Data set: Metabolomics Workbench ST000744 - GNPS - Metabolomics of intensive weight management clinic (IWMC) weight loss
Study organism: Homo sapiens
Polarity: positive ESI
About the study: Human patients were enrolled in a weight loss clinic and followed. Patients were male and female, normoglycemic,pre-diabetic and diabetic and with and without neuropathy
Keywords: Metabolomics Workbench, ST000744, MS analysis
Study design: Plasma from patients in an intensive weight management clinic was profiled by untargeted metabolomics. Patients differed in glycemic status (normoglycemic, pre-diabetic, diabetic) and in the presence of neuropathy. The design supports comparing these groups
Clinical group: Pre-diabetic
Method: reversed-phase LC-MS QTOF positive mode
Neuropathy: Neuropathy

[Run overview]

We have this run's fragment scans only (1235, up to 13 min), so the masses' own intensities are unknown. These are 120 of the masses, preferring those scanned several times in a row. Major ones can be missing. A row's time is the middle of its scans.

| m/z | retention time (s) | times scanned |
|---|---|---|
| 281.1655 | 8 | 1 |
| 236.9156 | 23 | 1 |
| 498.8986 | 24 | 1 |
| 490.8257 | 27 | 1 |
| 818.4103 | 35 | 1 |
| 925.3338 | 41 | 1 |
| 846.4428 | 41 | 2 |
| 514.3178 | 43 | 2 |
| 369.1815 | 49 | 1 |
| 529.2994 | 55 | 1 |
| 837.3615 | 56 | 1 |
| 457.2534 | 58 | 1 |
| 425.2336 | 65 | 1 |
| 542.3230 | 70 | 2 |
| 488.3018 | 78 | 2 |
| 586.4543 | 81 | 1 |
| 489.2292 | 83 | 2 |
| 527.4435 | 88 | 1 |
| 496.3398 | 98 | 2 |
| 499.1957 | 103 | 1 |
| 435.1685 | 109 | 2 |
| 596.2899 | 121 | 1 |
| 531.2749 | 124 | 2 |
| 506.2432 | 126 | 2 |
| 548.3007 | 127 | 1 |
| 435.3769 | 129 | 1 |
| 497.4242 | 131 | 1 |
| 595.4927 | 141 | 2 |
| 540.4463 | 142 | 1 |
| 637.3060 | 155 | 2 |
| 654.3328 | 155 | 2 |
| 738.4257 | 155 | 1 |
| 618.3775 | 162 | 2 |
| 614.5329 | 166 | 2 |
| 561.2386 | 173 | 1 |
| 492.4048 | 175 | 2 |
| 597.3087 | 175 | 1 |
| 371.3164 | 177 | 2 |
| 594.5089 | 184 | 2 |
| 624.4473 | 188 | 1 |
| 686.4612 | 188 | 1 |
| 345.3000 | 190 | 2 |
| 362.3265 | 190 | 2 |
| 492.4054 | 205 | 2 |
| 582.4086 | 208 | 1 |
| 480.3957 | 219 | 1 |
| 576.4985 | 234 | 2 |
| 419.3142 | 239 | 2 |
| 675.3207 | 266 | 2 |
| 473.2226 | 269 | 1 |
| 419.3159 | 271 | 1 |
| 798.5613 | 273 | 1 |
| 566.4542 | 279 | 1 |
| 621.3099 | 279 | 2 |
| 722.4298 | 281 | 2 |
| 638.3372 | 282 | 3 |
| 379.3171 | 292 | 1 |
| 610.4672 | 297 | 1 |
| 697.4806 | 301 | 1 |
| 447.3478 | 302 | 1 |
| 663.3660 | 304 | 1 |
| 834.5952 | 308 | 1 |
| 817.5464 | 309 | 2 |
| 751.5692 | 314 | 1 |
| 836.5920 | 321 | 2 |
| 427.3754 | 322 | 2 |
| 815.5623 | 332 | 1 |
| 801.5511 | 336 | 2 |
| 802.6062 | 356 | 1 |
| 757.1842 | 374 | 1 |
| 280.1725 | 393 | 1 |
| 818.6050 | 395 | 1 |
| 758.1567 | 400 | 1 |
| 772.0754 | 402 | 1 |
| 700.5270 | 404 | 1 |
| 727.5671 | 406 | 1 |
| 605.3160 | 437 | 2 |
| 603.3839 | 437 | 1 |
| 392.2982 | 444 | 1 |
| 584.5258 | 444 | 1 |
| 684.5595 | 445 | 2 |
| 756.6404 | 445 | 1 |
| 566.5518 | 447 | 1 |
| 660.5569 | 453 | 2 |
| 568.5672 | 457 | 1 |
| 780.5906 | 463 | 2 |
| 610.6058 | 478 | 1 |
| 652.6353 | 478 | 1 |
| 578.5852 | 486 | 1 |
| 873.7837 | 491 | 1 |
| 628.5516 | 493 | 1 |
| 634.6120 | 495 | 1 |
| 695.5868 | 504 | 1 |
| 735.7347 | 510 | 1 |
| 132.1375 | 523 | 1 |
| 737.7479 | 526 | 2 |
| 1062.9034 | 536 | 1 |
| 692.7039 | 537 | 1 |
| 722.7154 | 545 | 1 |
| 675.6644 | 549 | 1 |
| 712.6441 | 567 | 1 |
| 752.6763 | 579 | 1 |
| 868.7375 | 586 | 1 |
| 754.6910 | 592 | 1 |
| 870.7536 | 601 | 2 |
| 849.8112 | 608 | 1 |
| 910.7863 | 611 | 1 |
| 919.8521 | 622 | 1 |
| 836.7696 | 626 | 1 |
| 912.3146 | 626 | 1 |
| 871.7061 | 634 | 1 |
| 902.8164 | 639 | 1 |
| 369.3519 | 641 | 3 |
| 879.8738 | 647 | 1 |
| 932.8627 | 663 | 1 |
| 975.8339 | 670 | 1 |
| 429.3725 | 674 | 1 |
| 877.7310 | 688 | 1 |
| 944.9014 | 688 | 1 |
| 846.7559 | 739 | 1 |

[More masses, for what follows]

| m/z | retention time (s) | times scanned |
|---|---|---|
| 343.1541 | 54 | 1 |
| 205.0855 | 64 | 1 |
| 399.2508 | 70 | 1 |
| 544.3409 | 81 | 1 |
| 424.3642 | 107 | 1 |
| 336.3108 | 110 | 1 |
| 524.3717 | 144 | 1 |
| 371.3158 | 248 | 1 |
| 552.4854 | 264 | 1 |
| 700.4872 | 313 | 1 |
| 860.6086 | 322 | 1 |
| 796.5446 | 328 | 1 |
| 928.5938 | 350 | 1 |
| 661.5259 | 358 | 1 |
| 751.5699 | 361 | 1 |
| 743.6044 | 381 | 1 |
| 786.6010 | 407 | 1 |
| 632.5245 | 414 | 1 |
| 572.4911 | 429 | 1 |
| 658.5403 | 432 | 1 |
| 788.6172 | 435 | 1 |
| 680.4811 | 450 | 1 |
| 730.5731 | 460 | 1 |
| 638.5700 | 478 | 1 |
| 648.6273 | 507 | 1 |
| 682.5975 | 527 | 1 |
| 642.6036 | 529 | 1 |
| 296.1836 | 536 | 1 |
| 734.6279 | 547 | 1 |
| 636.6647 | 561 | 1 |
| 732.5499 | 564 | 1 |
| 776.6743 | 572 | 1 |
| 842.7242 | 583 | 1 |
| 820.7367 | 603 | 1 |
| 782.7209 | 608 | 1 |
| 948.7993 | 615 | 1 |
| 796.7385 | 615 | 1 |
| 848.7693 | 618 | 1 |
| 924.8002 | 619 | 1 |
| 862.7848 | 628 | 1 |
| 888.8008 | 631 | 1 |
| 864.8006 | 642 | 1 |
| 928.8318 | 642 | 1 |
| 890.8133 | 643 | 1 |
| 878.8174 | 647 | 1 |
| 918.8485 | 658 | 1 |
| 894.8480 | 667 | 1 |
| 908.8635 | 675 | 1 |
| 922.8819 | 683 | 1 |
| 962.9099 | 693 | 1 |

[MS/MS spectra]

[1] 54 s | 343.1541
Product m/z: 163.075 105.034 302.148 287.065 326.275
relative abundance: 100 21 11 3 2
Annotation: Tentatively Di(propylene glycol) dibenzoate, CC(COCC(C)OC(=O)c1ccccc1)OC(=O)c1ccccc1 (C20H22O5, [M+H]+). (p = 0.69). Class: Benzene and substituted derivatives.
Peaks:
m/z 105.034 C7H5O+
m/z 163.075 C10H11O2+
Chance of each structure for C20H22O5 [M+H]+:
69% Di(propylene glycol) dibenzoate, CC(COCC(C)OC(=O)c1ccccc1)OC(=O)c1ccccc1
9% 2-(2-benzoyloxypropoxy)propyl benzoate, CC(COC(=O)c1ccccc1)OCC(C)OC(=O)c1ccccc1
8% 3-(3-benzoyloxypropoxy)propyl benzoate, O=C(OCCCOCCCOC(=O)c1ccccc1)c1ccccc1
8% 2-(1-benzoyloxypropan-2-yloxy)propyl benzoate, CC(COC(=O)c1ccccc1)OC(C)COC(=O)c1ccccc1
6% something else

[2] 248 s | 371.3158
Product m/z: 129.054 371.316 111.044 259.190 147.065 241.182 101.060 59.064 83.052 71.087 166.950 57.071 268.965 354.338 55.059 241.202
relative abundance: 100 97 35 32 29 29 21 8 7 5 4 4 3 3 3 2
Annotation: Neutral formula C22H42O4 ([M+H]+); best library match Di(2-ethylhexyl) adipate, SMILES CCCCC(CC)COC(=O)CCCCC(=O)OCC(CC)CCCC. A positional isomer or stereoisomer could give the same spectrum.
Peaks:
m/z 101.060 C5H9O2+
m/z 111.044 C6H7O2+
m/z 129.054 C6H9O3+
m/z 147.065 C6H11O4+
m/z 259.190 C14H27O4+ (*OC(=O)CCCCC(=O)OCC(CC)CCCC)
m/z 371.316 C22H43O4+ (precursor)

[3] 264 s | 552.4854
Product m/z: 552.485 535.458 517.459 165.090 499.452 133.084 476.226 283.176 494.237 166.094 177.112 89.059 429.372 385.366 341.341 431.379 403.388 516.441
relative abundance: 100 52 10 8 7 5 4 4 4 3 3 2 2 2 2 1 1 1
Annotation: Tentatively CCCCCCCCCCCCCCCCCCOCCOCCOCCOCCOCCOCCO or a related isomer (C30H62O7, [M+NH4]+). (p = 0.67).
Peaks:
m/z 283.176 C12H27O7+
m/z 535.458 C30H63O7+ (loss of NH3)
m/z 552.485 C30H66NO7+ (precursor)

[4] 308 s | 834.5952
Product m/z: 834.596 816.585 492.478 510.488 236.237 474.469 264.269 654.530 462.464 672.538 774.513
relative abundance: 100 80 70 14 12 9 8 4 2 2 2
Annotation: Tentatively the lipid Hex2Cer 32:1;O2 (C44H83NO13, [M+H]+). (p = 0.57).
Peaks:
m/z 236.237 C16H30N+
m/z 264.269 C18H34N+
m/z 492.478 C32H62NO2+
m/z 510.488 C32H64NO3+
m/z 654.530 C38H72NO7+
m/z 816.585 C44H82NO12+ (loss of H2O)
m/z 834.596 C44H84NO13+ (precursor)

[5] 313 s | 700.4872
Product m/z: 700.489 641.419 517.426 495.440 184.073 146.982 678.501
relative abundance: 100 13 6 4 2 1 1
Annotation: Tentatively the lipid PC 28:0 (C36H72NO8P, [M+Na]+). (p = 0.65).
Peaks:
m/z 146.982 C2H5NaO4P+
m/z 517.426 C33H57O4+
m/z 700.489 C36H72NNaO8P+ (precursor)

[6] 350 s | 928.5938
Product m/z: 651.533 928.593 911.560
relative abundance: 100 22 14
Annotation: Tentatively the lipid PI 40:6 (C49H83O13P, [M+NH4]+). (p = 0.58).
Peaks:
m/z 911.560 C49H84O13P+ (loss of NH3)
m/z 928.593 C49H87NO13P+ (precursor)

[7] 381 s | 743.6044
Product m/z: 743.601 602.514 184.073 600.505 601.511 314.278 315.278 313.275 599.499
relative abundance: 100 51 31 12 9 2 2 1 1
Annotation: [M+H]+ of SM 37:2;O2, C42H83N2O6P (rule-based lipid annotation).
Peaks:
m/z 184.073 C5H15NO4P+
m/z 743.601 C42H84N2O6P+ (precursor)

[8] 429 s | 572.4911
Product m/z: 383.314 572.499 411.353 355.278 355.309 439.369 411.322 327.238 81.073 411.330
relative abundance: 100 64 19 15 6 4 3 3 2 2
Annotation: triacylglycerol; TG 30:0; C33H62O6; [M+NH4]+.
Peaks:
m/z 383.314 C23H43O4+

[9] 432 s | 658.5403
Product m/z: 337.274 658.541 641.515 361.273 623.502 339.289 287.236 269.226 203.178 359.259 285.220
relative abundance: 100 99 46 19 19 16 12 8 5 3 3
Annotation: Lipid: DG 18:2_20:4 (C41H68O5, [M+NH4]+).
Peaks:
m/z 269.226 C20H29+
m/z 287.236 C20H31O+
m/z 337.274 C21H37O3+
m/z 339.289 C21H39O3+
m/z 361.273 C23H37O3+
m/z 623.502 C41H67O4+ (loss of H2O + NH3)
m/z 641.515 C41H69O5+ (loss of NH3)
m/z 658.541 C41H72NO5+ (precursor)

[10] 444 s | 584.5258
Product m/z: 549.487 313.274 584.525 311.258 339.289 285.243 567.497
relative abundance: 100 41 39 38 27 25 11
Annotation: Fragments are those of a diacylglycerol. Mass fits DG 32:1, C35H66O5, as [M+NH4]+.
Peaks:
m/z 285.243 C17H33O3+
m/z 311.258 C19H35O3+
m/z 313.274 C19H37O3+
m/z 339.289 C21H39O3+
m/z 549.487 C35H65O4+ (loss of H2O + NH3)
m/z 567.497 C35H67O5+ (loss of NH3)
m/z 584.525 C35H70NO5+ (precursor)

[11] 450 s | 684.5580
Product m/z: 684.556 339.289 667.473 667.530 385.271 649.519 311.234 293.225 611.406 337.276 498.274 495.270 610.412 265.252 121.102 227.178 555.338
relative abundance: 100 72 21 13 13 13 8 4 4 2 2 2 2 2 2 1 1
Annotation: diacylglycerol; DG 18:1_22:6; C43H70O5; [M+NH4]+.
Peaks:
m/z 293.225 C22H29+
m/z 339.289 C21H39O3+
m/z 649.519 C43H69O4+ (loss of H2O + NH3)
m/z 667.530 C43H71O5+ (loss of NH3)
m/z 684.556 C43H74NO5+ (precursor)

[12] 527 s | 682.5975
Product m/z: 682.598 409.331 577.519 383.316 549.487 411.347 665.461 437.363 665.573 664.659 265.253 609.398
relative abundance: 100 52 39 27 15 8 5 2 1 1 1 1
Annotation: Lipid: TG 38:1 (C41H76O6, [M+NH4]+).
Peaks:
m/z 383.316 C23H43O4+
m/z 409.331 C25H45O4+
m/z 411.347 C25H47O4+
m/z 437.363 C27H49O4+
m/z 549.487 C35H65O4+
m/z 577.519 C37H69O4+
m/z 682.598 C41H80NO6+ (precursor)

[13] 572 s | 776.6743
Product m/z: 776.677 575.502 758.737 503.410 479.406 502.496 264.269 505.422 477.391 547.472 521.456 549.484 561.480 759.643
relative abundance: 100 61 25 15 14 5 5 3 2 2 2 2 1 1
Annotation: Level 3: TG 45:3 | C48H86O6 | [M+NH4]+. Only the total of carbons and double bonds is known.
Peaks:
m/z 264.269 C18H34N+
m/z 477.391 C30H53O4+
m/z 479.406 C30H55O4+
m/z 502.496 C34H64NO+
m/z 503.410 C32H55O4+
m/z 505.422 C32H57O4+
m/z 575.502 C37H67O4+
m/z 776.677 C48H90NO6+ (precursor)

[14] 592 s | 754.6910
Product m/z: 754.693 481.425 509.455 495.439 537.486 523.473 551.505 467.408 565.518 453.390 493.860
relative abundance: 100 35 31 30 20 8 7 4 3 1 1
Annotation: [M+NH4]+ of TG 43:0, C46H88O6 (rule-based lipid annotation). Only the total of carbons and double bonds is known.
Peaks:
m/z 467.408 C29H55O4+
m/z 481.425 C30H57O4+
m/z 495.439 C31H59O4+
m/z 509.455 C32H61O4+
m/z 523.473 C33H63O4+
m/z 537.486 C34H65O4+
m/z 551.505 C35H67O4+
m/z 565.518 C36H69O4+
m/z 754.693 C46H92NO6+ (precursor)

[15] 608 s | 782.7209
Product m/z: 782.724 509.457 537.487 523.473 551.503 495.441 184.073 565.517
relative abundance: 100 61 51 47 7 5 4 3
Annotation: Lipid: TG 45:0 (C48H92O6, [M+NH4]+). Only the total of carbons and double bonds is known.
Peaks:
m/z 495.441 C31H59O4+
m/z 509.457 C32H61O4+
m/z 523.473 C33H63O4+
m/z 537.487 C34H65O4+
m/z 551.503 C35H67O4+
m/z 565.517 C36H69O4+
m/z 782.724 C48H96NO6+ (precursor)

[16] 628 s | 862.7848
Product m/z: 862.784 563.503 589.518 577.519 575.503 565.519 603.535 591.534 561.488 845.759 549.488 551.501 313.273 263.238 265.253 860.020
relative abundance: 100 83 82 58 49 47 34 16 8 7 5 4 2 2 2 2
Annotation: Level 3: TG 51:2 | C54H100O6 | [M+NH4]+. Only the total of carbons and double bonds is known.
Peaks:
m/z 549.488 C35H65O4+
m/z 551.501 C35H67O4+
m/z 561.488 C36H65O4+
m/z 563.503 C36H67O4+
m/z 565.519 C36H69O4+
m/z 575.503 C37H67O4+
m/z 577.519 C37H69O4+
m/z 589.518 C38H69O4+
m/z 591.534 C38H71O4+
m/z 603.535 C39H71O4+
m/z 845.759 C54H101O6+ (loss of NH3)
m/z 862.784 C54H104NO6+ (precursor)

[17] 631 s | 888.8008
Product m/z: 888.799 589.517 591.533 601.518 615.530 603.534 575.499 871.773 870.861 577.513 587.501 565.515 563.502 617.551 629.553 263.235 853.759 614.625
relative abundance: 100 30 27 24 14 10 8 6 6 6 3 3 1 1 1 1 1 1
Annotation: triacylglycerol; TG 53:3; C56H102O6; [M+NH4]+. Only the total of carbons and double bonds is known.
Peaks:
m/z 563.502 C36H67O4+
m/z 587.501 C38H67O4+
m/z 589.517 C38H69O4+
m/z 591.533 C38H71O4+
m/z 601.518 C39H69O4+
m/z 603.534 C39H71O4+
m/z 871.773 C56H103O6+ (loss of NH3)
m/z 888.799 C56H106NO6+ (precursor)

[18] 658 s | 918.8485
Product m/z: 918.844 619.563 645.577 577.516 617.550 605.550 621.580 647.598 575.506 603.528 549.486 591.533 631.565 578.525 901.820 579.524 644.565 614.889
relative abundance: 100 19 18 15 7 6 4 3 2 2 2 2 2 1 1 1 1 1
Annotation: Level 3: TG 55:2 | C58H108O6 | [M+NH4]+.
Peaks:
m/z 549.486 C35H65O4+
m/z 577.516 C37H69O4+
m/z 591.533 C38H71O4+
m/z 605.550 C39H73O4+
m/z 617.550 C40H73O4+
m/z 619.563 C40H75O4+
m/z 621.580 C40H77O4+
m/z 631.565 C41H75O4+
m/z 647.598 C42H79O4+
m/z 901.820 C58H109O6+ (loss of NH3)
m/z 918.844 C58H112NO6+ (precursor)

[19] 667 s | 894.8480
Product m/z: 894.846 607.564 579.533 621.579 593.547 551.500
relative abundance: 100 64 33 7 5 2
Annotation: Lipid: TG 53:0 (C56H108O6, [M+NH4]+).
Peaks:
m/z 579.533 C37H71O4+
m/z 593.547 C38H73O4+
m/z 607.564 C39H75O4+
m/z 621.579 C40H77O4+
m/z 894.846 C56H112NO6+ (precursor)

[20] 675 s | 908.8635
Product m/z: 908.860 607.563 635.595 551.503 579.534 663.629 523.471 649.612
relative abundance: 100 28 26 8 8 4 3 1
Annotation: Lipid: TG 54:0 (C57H110O6, [M+NH4]+). Only the total of carbons and double bonds is known.
Peaks:
m/z 523.471 C33H63O4+
m/z 551.503 C35H67O4+
m/z 579.534 C37H71O4+
m/z 607.563 C39H75O4+
m/z 635.595 C41H79O4+
m/z 663.629 C43H83O4+
m/z 908.860 C57H114NO6+ (precursor)

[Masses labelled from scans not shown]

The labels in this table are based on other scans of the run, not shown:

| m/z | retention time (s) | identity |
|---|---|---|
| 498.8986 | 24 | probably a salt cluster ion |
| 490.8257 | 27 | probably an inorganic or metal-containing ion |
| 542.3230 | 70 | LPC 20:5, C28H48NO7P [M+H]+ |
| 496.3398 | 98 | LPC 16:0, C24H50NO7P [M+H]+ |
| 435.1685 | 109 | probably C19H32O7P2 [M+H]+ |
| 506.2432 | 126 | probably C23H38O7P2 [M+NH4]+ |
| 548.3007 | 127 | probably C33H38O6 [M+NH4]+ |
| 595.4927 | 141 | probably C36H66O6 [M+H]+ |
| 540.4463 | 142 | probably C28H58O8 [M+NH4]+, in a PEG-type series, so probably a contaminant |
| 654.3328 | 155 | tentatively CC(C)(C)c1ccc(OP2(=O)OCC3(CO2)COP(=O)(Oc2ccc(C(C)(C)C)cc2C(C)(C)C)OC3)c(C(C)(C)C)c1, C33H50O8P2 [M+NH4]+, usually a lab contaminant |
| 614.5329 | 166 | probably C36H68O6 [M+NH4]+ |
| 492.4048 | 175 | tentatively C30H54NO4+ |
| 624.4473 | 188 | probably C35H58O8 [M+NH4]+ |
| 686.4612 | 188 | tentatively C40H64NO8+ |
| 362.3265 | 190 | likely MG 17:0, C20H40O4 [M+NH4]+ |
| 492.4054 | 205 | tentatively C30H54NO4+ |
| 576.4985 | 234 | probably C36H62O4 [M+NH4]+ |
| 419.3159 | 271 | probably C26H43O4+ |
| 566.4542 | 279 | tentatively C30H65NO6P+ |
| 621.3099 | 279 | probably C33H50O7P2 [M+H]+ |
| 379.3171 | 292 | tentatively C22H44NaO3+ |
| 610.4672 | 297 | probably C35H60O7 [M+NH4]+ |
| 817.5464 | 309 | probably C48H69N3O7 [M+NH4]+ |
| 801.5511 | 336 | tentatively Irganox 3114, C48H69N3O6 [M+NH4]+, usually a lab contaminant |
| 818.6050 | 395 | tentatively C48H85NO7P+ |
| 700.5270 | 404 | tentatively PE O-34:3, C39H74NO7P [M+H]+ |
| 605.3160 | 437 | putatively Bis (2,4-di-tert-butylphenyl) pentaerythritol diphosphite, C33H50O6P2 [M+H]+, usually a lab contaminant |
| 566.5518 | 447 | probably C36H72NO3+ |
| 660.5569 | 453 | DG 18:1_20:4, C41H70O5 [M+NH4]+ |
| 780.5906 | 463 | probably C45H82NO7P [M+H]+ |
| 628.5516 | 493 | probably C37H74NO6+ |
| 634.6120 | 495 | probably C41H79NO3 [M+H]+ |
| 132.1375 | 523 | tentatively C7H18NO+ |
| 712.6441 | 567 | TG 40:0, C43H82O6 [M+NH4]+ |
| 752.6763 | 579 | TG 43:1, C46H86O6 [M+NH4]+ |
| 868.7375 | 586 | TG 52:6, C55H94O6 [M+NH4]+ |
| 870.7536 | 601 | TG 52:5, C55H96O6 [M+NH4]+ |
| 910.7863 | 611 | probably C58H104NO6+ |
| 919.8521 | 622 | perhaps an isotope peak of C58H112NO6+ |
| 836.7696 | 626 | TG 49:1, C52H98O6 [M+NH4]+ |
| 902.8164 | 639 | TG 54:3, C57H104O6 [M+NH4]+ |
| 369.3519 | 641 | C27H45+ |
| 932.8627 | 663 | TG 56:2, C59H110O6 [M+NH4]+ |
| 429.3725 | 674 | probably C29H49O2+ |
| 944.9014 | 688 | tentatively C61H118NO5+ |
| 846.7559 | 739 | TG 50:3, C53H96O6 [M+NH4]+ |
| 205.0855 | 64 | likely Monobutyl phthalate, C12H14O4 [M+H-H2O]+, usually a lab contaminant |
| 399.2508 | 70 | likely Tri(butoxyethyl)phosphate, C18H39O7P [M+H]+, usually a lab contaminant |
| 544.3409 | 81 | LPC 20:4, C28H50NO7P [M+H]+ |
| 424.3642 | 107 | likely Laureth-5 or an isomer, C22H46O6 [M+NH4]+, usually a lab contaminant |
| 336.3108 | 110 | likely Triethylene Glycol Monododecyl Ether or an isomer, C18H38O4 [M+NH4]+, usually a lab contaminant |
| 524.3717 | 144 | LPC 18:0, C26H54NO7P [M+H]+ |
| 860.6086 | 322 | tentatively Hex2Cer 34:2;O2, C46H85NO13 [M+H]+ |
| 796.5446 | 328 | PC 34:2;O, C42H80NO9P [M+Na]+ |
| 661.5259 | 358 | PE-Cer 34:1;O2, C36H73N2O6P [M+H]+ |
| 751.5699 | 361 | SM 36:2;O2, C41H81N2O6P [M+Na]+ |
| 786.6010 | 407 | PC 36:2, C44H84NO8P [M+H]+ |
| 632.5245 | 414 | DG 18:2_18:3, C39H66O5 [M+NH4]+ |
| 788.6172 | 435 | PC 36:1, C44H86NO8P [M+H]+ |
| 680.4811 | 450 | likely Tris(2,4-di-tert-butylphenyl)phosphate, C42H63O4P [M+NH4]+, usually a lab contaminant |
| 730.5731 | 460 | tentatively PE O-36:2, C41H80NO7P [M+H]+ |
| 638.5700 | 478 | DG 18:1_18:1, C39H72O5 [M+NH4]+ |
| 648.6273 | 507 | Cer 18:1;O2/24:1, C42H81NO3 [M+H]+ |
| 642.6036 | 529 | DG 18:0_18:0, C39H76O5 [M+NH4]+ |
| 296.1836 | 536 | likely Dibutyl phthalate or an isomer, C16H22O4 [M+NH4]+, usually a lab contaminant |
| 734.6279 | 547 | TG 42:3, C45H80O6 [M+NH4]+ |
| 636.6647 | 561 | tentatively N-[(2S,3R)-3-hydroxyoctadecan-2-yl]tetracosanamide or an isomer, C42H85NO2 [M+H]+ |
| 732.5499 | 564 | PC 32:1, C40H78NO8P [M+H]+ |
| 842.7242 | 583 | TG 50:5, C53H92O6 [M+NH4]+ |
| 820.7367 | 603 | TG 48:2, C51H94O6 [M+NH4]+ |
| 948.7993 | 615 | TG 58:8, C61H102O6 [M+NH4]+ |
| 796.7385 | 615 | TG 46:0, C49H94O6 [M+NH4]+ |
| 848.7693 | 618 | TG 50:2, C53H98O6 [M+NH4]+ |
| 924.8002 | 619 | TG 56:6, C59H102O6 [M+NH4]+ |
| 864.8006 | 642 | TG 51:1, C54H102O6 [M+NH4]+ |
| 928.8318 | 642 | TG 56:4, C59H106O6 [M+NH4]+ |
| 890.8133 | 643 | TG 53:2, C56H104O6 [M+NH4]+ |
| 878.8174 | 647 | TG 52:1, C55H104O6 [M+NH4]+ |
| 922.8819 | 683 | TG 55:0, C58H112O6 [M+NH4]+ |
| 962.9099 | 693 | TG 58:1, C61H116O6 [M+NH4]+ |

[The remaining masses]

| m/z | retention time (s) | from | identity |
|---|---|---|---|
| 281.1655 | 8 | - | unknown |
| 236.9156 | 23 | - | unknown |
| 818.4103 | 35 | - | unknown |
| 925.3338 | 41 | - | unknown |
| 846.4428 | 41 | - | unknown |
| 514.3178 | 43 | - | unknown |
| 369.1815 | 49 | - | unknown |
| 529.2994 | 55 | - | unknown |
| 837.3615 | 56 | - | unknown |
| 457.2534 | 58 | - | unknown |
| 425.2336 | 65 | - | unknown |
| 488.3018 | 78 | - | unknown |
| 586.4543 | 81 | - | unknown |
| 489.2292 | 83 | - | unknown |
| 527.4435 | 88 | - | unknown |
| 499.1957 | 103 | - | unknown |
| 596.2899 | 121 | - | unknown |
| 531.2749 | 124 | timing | probably [M+H]+ of the molecule that gives 548.3007 (C33H38O6) |
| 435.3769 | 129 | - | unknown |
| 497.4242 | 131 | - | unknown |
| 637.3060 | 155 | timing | probably [M+H]+ of the molecule that gives 654.3328 (C33H50O8P2), usually a lab contaminant |
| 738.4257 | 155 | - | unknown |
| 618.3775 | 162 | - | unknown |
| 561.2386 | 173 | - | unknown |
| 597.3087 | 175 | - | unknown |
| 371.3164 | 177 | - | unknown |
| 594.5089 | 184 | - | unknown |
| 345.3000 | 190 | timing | probably [M+H]+ of the molecule that gives 362.3265 (likely MG 17:0) |
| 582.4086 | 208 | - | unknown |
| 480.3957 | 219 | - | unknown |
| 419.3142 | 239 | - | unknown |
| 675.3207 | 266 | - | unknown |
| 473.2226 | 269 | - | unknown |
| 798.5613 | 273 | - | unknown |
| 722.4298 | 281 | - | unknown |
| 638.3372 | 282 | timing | probably [M+NH4]+ of the molecule that gives 621.3099 (C33H50O7P2) |
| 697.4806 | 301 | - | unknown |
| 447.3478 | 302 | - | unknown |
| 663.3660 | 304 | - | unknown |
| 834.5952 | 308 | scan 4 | tentatively Hex2Cer 32:1;O2, C44H83NO13 [M+H]+ |
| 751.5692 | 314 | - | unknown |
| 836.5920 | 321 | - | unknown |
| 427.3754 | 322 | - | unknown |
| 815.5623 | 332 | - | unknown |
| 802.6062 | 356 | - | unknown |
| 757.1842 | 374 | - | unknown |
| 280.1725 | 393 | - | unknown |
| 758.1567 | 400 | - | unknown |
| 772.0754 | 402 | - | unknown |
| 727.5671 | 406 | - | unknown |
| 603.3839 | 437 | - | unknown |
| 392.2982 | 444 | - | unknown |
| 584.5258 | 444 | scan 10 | DG 32:1, C35H66O5 [M+NH4]+ |
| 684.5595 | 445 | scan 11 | DG 18:1_22:6, C43H70O5 [M+NH4]+ |
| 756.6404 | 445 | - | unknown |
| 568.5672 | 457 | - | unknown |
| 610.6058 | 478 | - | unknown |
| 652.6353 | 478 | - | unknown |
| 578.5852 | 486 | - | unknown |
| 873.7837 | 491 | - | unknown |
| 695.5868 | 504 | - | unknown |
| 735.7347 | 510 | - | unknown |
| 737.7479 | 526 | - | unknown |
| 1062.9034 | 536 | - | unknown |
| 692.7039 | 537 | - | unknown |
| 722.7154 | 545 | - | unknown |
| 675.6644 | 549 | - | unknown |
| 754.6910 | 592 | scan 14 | TG 43:0, C46H88O6 [M+NH4]+ |
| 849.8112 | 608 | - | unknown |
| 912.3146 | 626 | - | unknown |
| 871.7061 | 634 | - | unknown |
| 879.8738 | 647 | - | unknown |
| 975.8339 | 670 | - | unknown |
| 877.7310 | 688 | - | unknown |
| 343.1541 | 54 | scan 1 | tentatively Di(propylene glycol) dibenzoate, C20H22O5 [M+H]+, usually a lab contaminant |
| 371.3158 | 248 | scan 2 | putatively Di(2-ethylhexyl) adipate, C22H42O4 [M+H]+, usually a lab contaminant |
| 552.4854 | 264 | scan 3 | tentatively CCCCCCCCCCCCCCCCCCOCCOCCOCCOCCOCCOCCO or an isomer, C30H62O7 [M+NH4]+, usually a lab contaminant |
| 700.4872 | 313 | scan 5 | tentatively PC 28:0, C36H72NO8P [M+Na]+ |
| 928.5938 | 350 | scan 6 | tentatively PI 40:6, C49H83O13P [M+NH4]+ |
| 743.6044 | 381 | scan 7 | SM 37:2;O2, C42H83N2O6P [M+H]+ |
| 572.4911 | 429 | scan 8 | TG 30:0, C33H62O6 [M+NH4]+ |
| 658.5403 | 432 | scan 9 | DG 18:2_20:4, C41H68O5 [M+NH4]+ |
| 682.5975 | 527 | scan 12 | TG 38:1, C41H76O6 [M+NH4]+ |
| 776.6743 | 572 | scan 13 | TG 45:3, C48H86O6 [M+NH4]+ |
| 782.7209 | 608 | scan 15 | TG 45:0, C48H92O6 [M+NH4]+ |
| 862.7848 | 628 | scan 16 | TG 51:2, C54H100O6 [M+NH4]+ |
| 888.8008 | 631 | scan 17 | TG 53:3, C56H102O6 [M+NH4]+ |
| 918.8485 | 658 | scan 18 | TG 55:2, C58H108O6 [M+NH4]+ |
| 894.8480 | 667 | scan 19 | TG 53:0, C56H108O6 [M+NH4]+ |
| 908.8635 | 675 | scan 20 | TG 54:0, C57H110O6 [M+NH4]+ |

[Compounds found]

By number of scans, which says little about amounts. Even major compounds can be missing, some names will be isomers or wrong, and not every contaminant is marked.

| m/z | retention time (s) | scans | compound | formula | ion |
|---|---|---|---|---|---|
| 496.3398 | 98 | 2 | LPC 16:0 | C24H50NO7P | [M+H]+ |
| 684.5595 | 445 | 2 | DG 18:1_22:6 | C43H70O5 | [M+NH4]+ |
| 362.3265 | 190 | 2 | likely MG 17:0 | C20H40O4 | [M+NH4]+ |
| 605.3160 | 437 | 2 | putatively Bis (2,4-di-tert-butylphenyl) pentaerythritol diphosphite, usually a lab contaminant | C33H50O6P2 | [M+H]+ |
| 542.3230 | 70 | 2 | LPC 20:5 | C28H48NO7P | [M+H]+ |
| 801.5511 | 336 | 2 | tentatively Irganox 3114, usually a lab contaminant | C48H69N3O6 | [M+NH4]+ |
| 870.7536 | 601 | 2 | TG 52:5 | C55H96O6 | [M+NH4]+ |
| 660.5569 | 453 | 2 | DG 18:1_20:4 | C41H70O5 | [M+NH4]+ |
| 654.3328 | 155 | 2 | tentatively CC(C)(C)c1ccc(OP2(=O)OCC3(CO2)COP(=O)(Oc2ccc(C(C)(C)C)cc2C(C)(C)C)OC3)c(C(C)(C)C)c1, usually a lab contaminant | C33H50O8P2 | [M+NH4]+ |
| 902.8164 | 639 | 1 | TG 54:3 | C57H104O6 | [M+NH4]+ |
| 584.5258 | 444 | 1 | DG 32:1 | C35H66O5 | [M+NH4]+ |
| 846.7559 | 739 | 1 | TG 50:3 | C53H96O6 | [M+NH4]+ |
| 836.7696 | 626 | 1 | TG 49:1 | C52H98O6 | [M+NH4]+ |
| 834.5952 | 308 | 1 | tentatively Hex2Cer 32:1;O2 | C44H83NO13 | [M+H]+ |
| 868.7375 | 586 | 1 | TG 52:6 | C55H94O6 | [M+NH4]+ |
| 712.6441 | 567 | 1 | TG 40:0 | C43H82O6 | [M+NH4]+ |
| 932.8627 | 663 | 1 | TG 56:2 | C59H110O6 | [M+NH4]+ |
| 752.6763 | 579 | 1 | TG 43:1 | C46H86O6 | [M+NH4]+ |
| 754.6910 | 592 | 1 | TG 43:0 | C46H88O6 | [M+NH4]+ |
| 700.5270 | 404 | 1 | tentatively PE O-34:3 | C39H74NO7P | [M+H]+ |
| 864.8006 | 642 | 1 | TG 51:1 | C54H102O6 | [M+NH4]+ |
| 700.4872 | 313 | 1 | tentatively PC 28:0 | C36H72NO8P | [M+Na]+ |
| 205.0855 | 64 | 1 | likely Monobutyl phthalate, usually a lab contaminant | C12H14O4 | [M+H-H2O]+ |
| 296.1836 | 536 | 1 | likely Dibutyl phthalate or an isomer, usually a lab contaminant | C16H22O4 | [M+NH4]+ |
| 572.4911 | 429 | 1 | TG 30:0 | C33H62O6 | [M+NH4]+ |
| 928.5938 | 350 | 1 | tentatively PI 40:6 | C49H83O13P | [M+NH4]+ |
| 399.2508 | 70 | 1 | likely Tri(butoxyethyl)phosphate, usually a lab contaminant | C18H39O7P | [M+H]+ |
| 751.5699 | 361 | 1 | SM 36:2;O2 | C41H81N2O6P | [M+Na]+ |
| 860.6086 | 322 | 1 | tentatively Hex2Cer 34:2;O2 | C46H85NO13 | [M+H]+ |
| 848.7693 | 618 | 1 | TG 50:2 | C53H98O6 | [M+NH4]+ |
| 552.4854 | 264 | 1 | tentatively CCCCCCCCCCCCCCCCCCOCCOCCOCCOCCOCCOCCO or an isomer, usually a lab contaminant | C30H62O7 | [M+NH4]+ |
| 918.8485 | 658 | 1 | TG 55:2 | C58H108O6 | [M+NH4]+ |
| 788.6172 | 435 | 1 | PC 36:1 | C44H86NO8P | [M+H]+ |
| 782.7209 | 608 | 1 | TG 45:0 | C48H92O6 | [M+NH4]+ |
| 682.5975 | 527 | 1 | TG 38:1 | C41H76O6 | [M+NH4]+ |
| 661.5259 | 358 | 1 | PE-Cer 34:1;O2 | C36H73N2O6P | [M+H]+ |
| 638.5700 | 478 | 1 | DG 18:1_18:1 | C39H72O5 | [M+NH4]+ |
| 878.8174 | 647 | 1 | TG 52:1 | C55H104O6 | [M+NH4]+ |
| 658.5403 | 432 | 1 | DG 18:2_20:4 | C41H68O5 | [M+NH4]+ |
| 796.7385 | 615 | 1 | TG 46:0 | C49H94O6 | [M+NH4]+ |
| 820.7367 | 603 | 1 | TG 48:2 | C51H94O6 | [M+NH4]+ |
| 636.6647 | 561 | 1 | tentatively N-[(2S,3R)-3-hydroxyoctadecan-2-yl]tetracosanamide or an isomer | C42H85NO2 | [M+H]+ |
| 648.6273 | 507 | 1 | Cer 18:1;O2/24:1 | C42H81NO3 | [M+H]+ |
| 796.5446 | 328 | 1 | PC 34:2;O | C42H80NO9P | [M+Na]+ |
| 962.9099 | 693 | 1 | TG 58:1 | C61H116O6 | [M+NH4]+ |
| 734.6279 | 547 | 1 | TG 42:3 | C45H80O6 | [M+NH4]+ |
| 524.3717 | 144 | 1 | LPC 18:0 | C26H54NO7P | [M+H]+ |
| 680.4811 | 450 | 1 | likely Tris(2,4-di-tert-butylphenyl)phosphate, usually a lab contaminant | C42H63O4P | [M+NH4]+ |
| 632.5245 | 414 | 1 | DG 18:2_18:3 | C39H66O5 | [M+NH4]+ |
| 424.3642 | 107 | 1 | likely Laureth-5 or an isomer, usually a lab contaminant | C22H46O6 | [M+NH4]+ |
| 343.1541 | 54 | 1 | tentatively Di(propylene glycol) dibenzoate, usually a lab contaminant | C20H22O5 | [M+H]+ |
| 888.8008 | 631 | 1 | TG 53:3 | C56H102O6 | [M+NH4]+ |
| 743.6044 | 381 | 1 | SM 37:2;O2 | C42H83N2O6P | [M+H]+ |
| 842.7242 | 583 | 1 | TG 50:5 | C53H92O6 | [M+NH4]+ |
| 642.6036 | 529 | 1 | DG 18:0_18:0 | C39H76O5 | [M+NH4]+ |
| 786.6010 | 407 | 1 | PC 36:2 | C44H84NO8P | [M+H]+ |
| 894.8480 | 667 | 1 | TG 53:0 | C56H108O6 | [M+NH4]+ |
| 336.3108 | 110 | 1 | likely Triethylene Glycol Monododecyl Ether or an isomer, usually a lab contaminant | C18H38O4 | [M+NH4]+ |
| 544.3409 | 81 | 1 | LPC 20:4 | C28H50NO7P | [M+H]+ |
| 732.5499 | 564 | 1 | PC 32:1 | C40H78NO8P | [M+H]+ |
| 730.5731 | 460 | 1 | tentatively PE O-36:2 | C41H80NO7P | [M+H]+ |
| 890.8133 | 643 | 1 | TG 53:2 | C56H104O6 | [M+NH4]+ |
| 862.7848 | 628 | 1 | TG 51:2 | C54H100O6 | [M+NH4]+ |
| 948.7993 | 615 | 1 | TG 58:8 | C61H102O6 | [M+NH4]+ |
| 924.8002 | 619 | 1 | TG 56:6 | C59H102O6 | [M+NH4]+ |
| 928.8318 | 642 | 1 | TG 56:4 | C59H106O6 | [M+NH4]+ |
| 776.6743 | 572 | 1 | TG 45:3 | C48H86O6 | [M+NH4]+ |
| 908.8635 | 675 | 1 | TG 54:0 | C57H110O6 | [M+NH4]+ |
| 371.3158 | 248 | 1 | putatively Di(2-ethylhexyl) adipate, usually a lab contaminant | C22H42O4 | [M+H]+ |
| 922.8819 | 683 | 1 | TG 55:0 | C58H112O6 | [M+NH4]+ |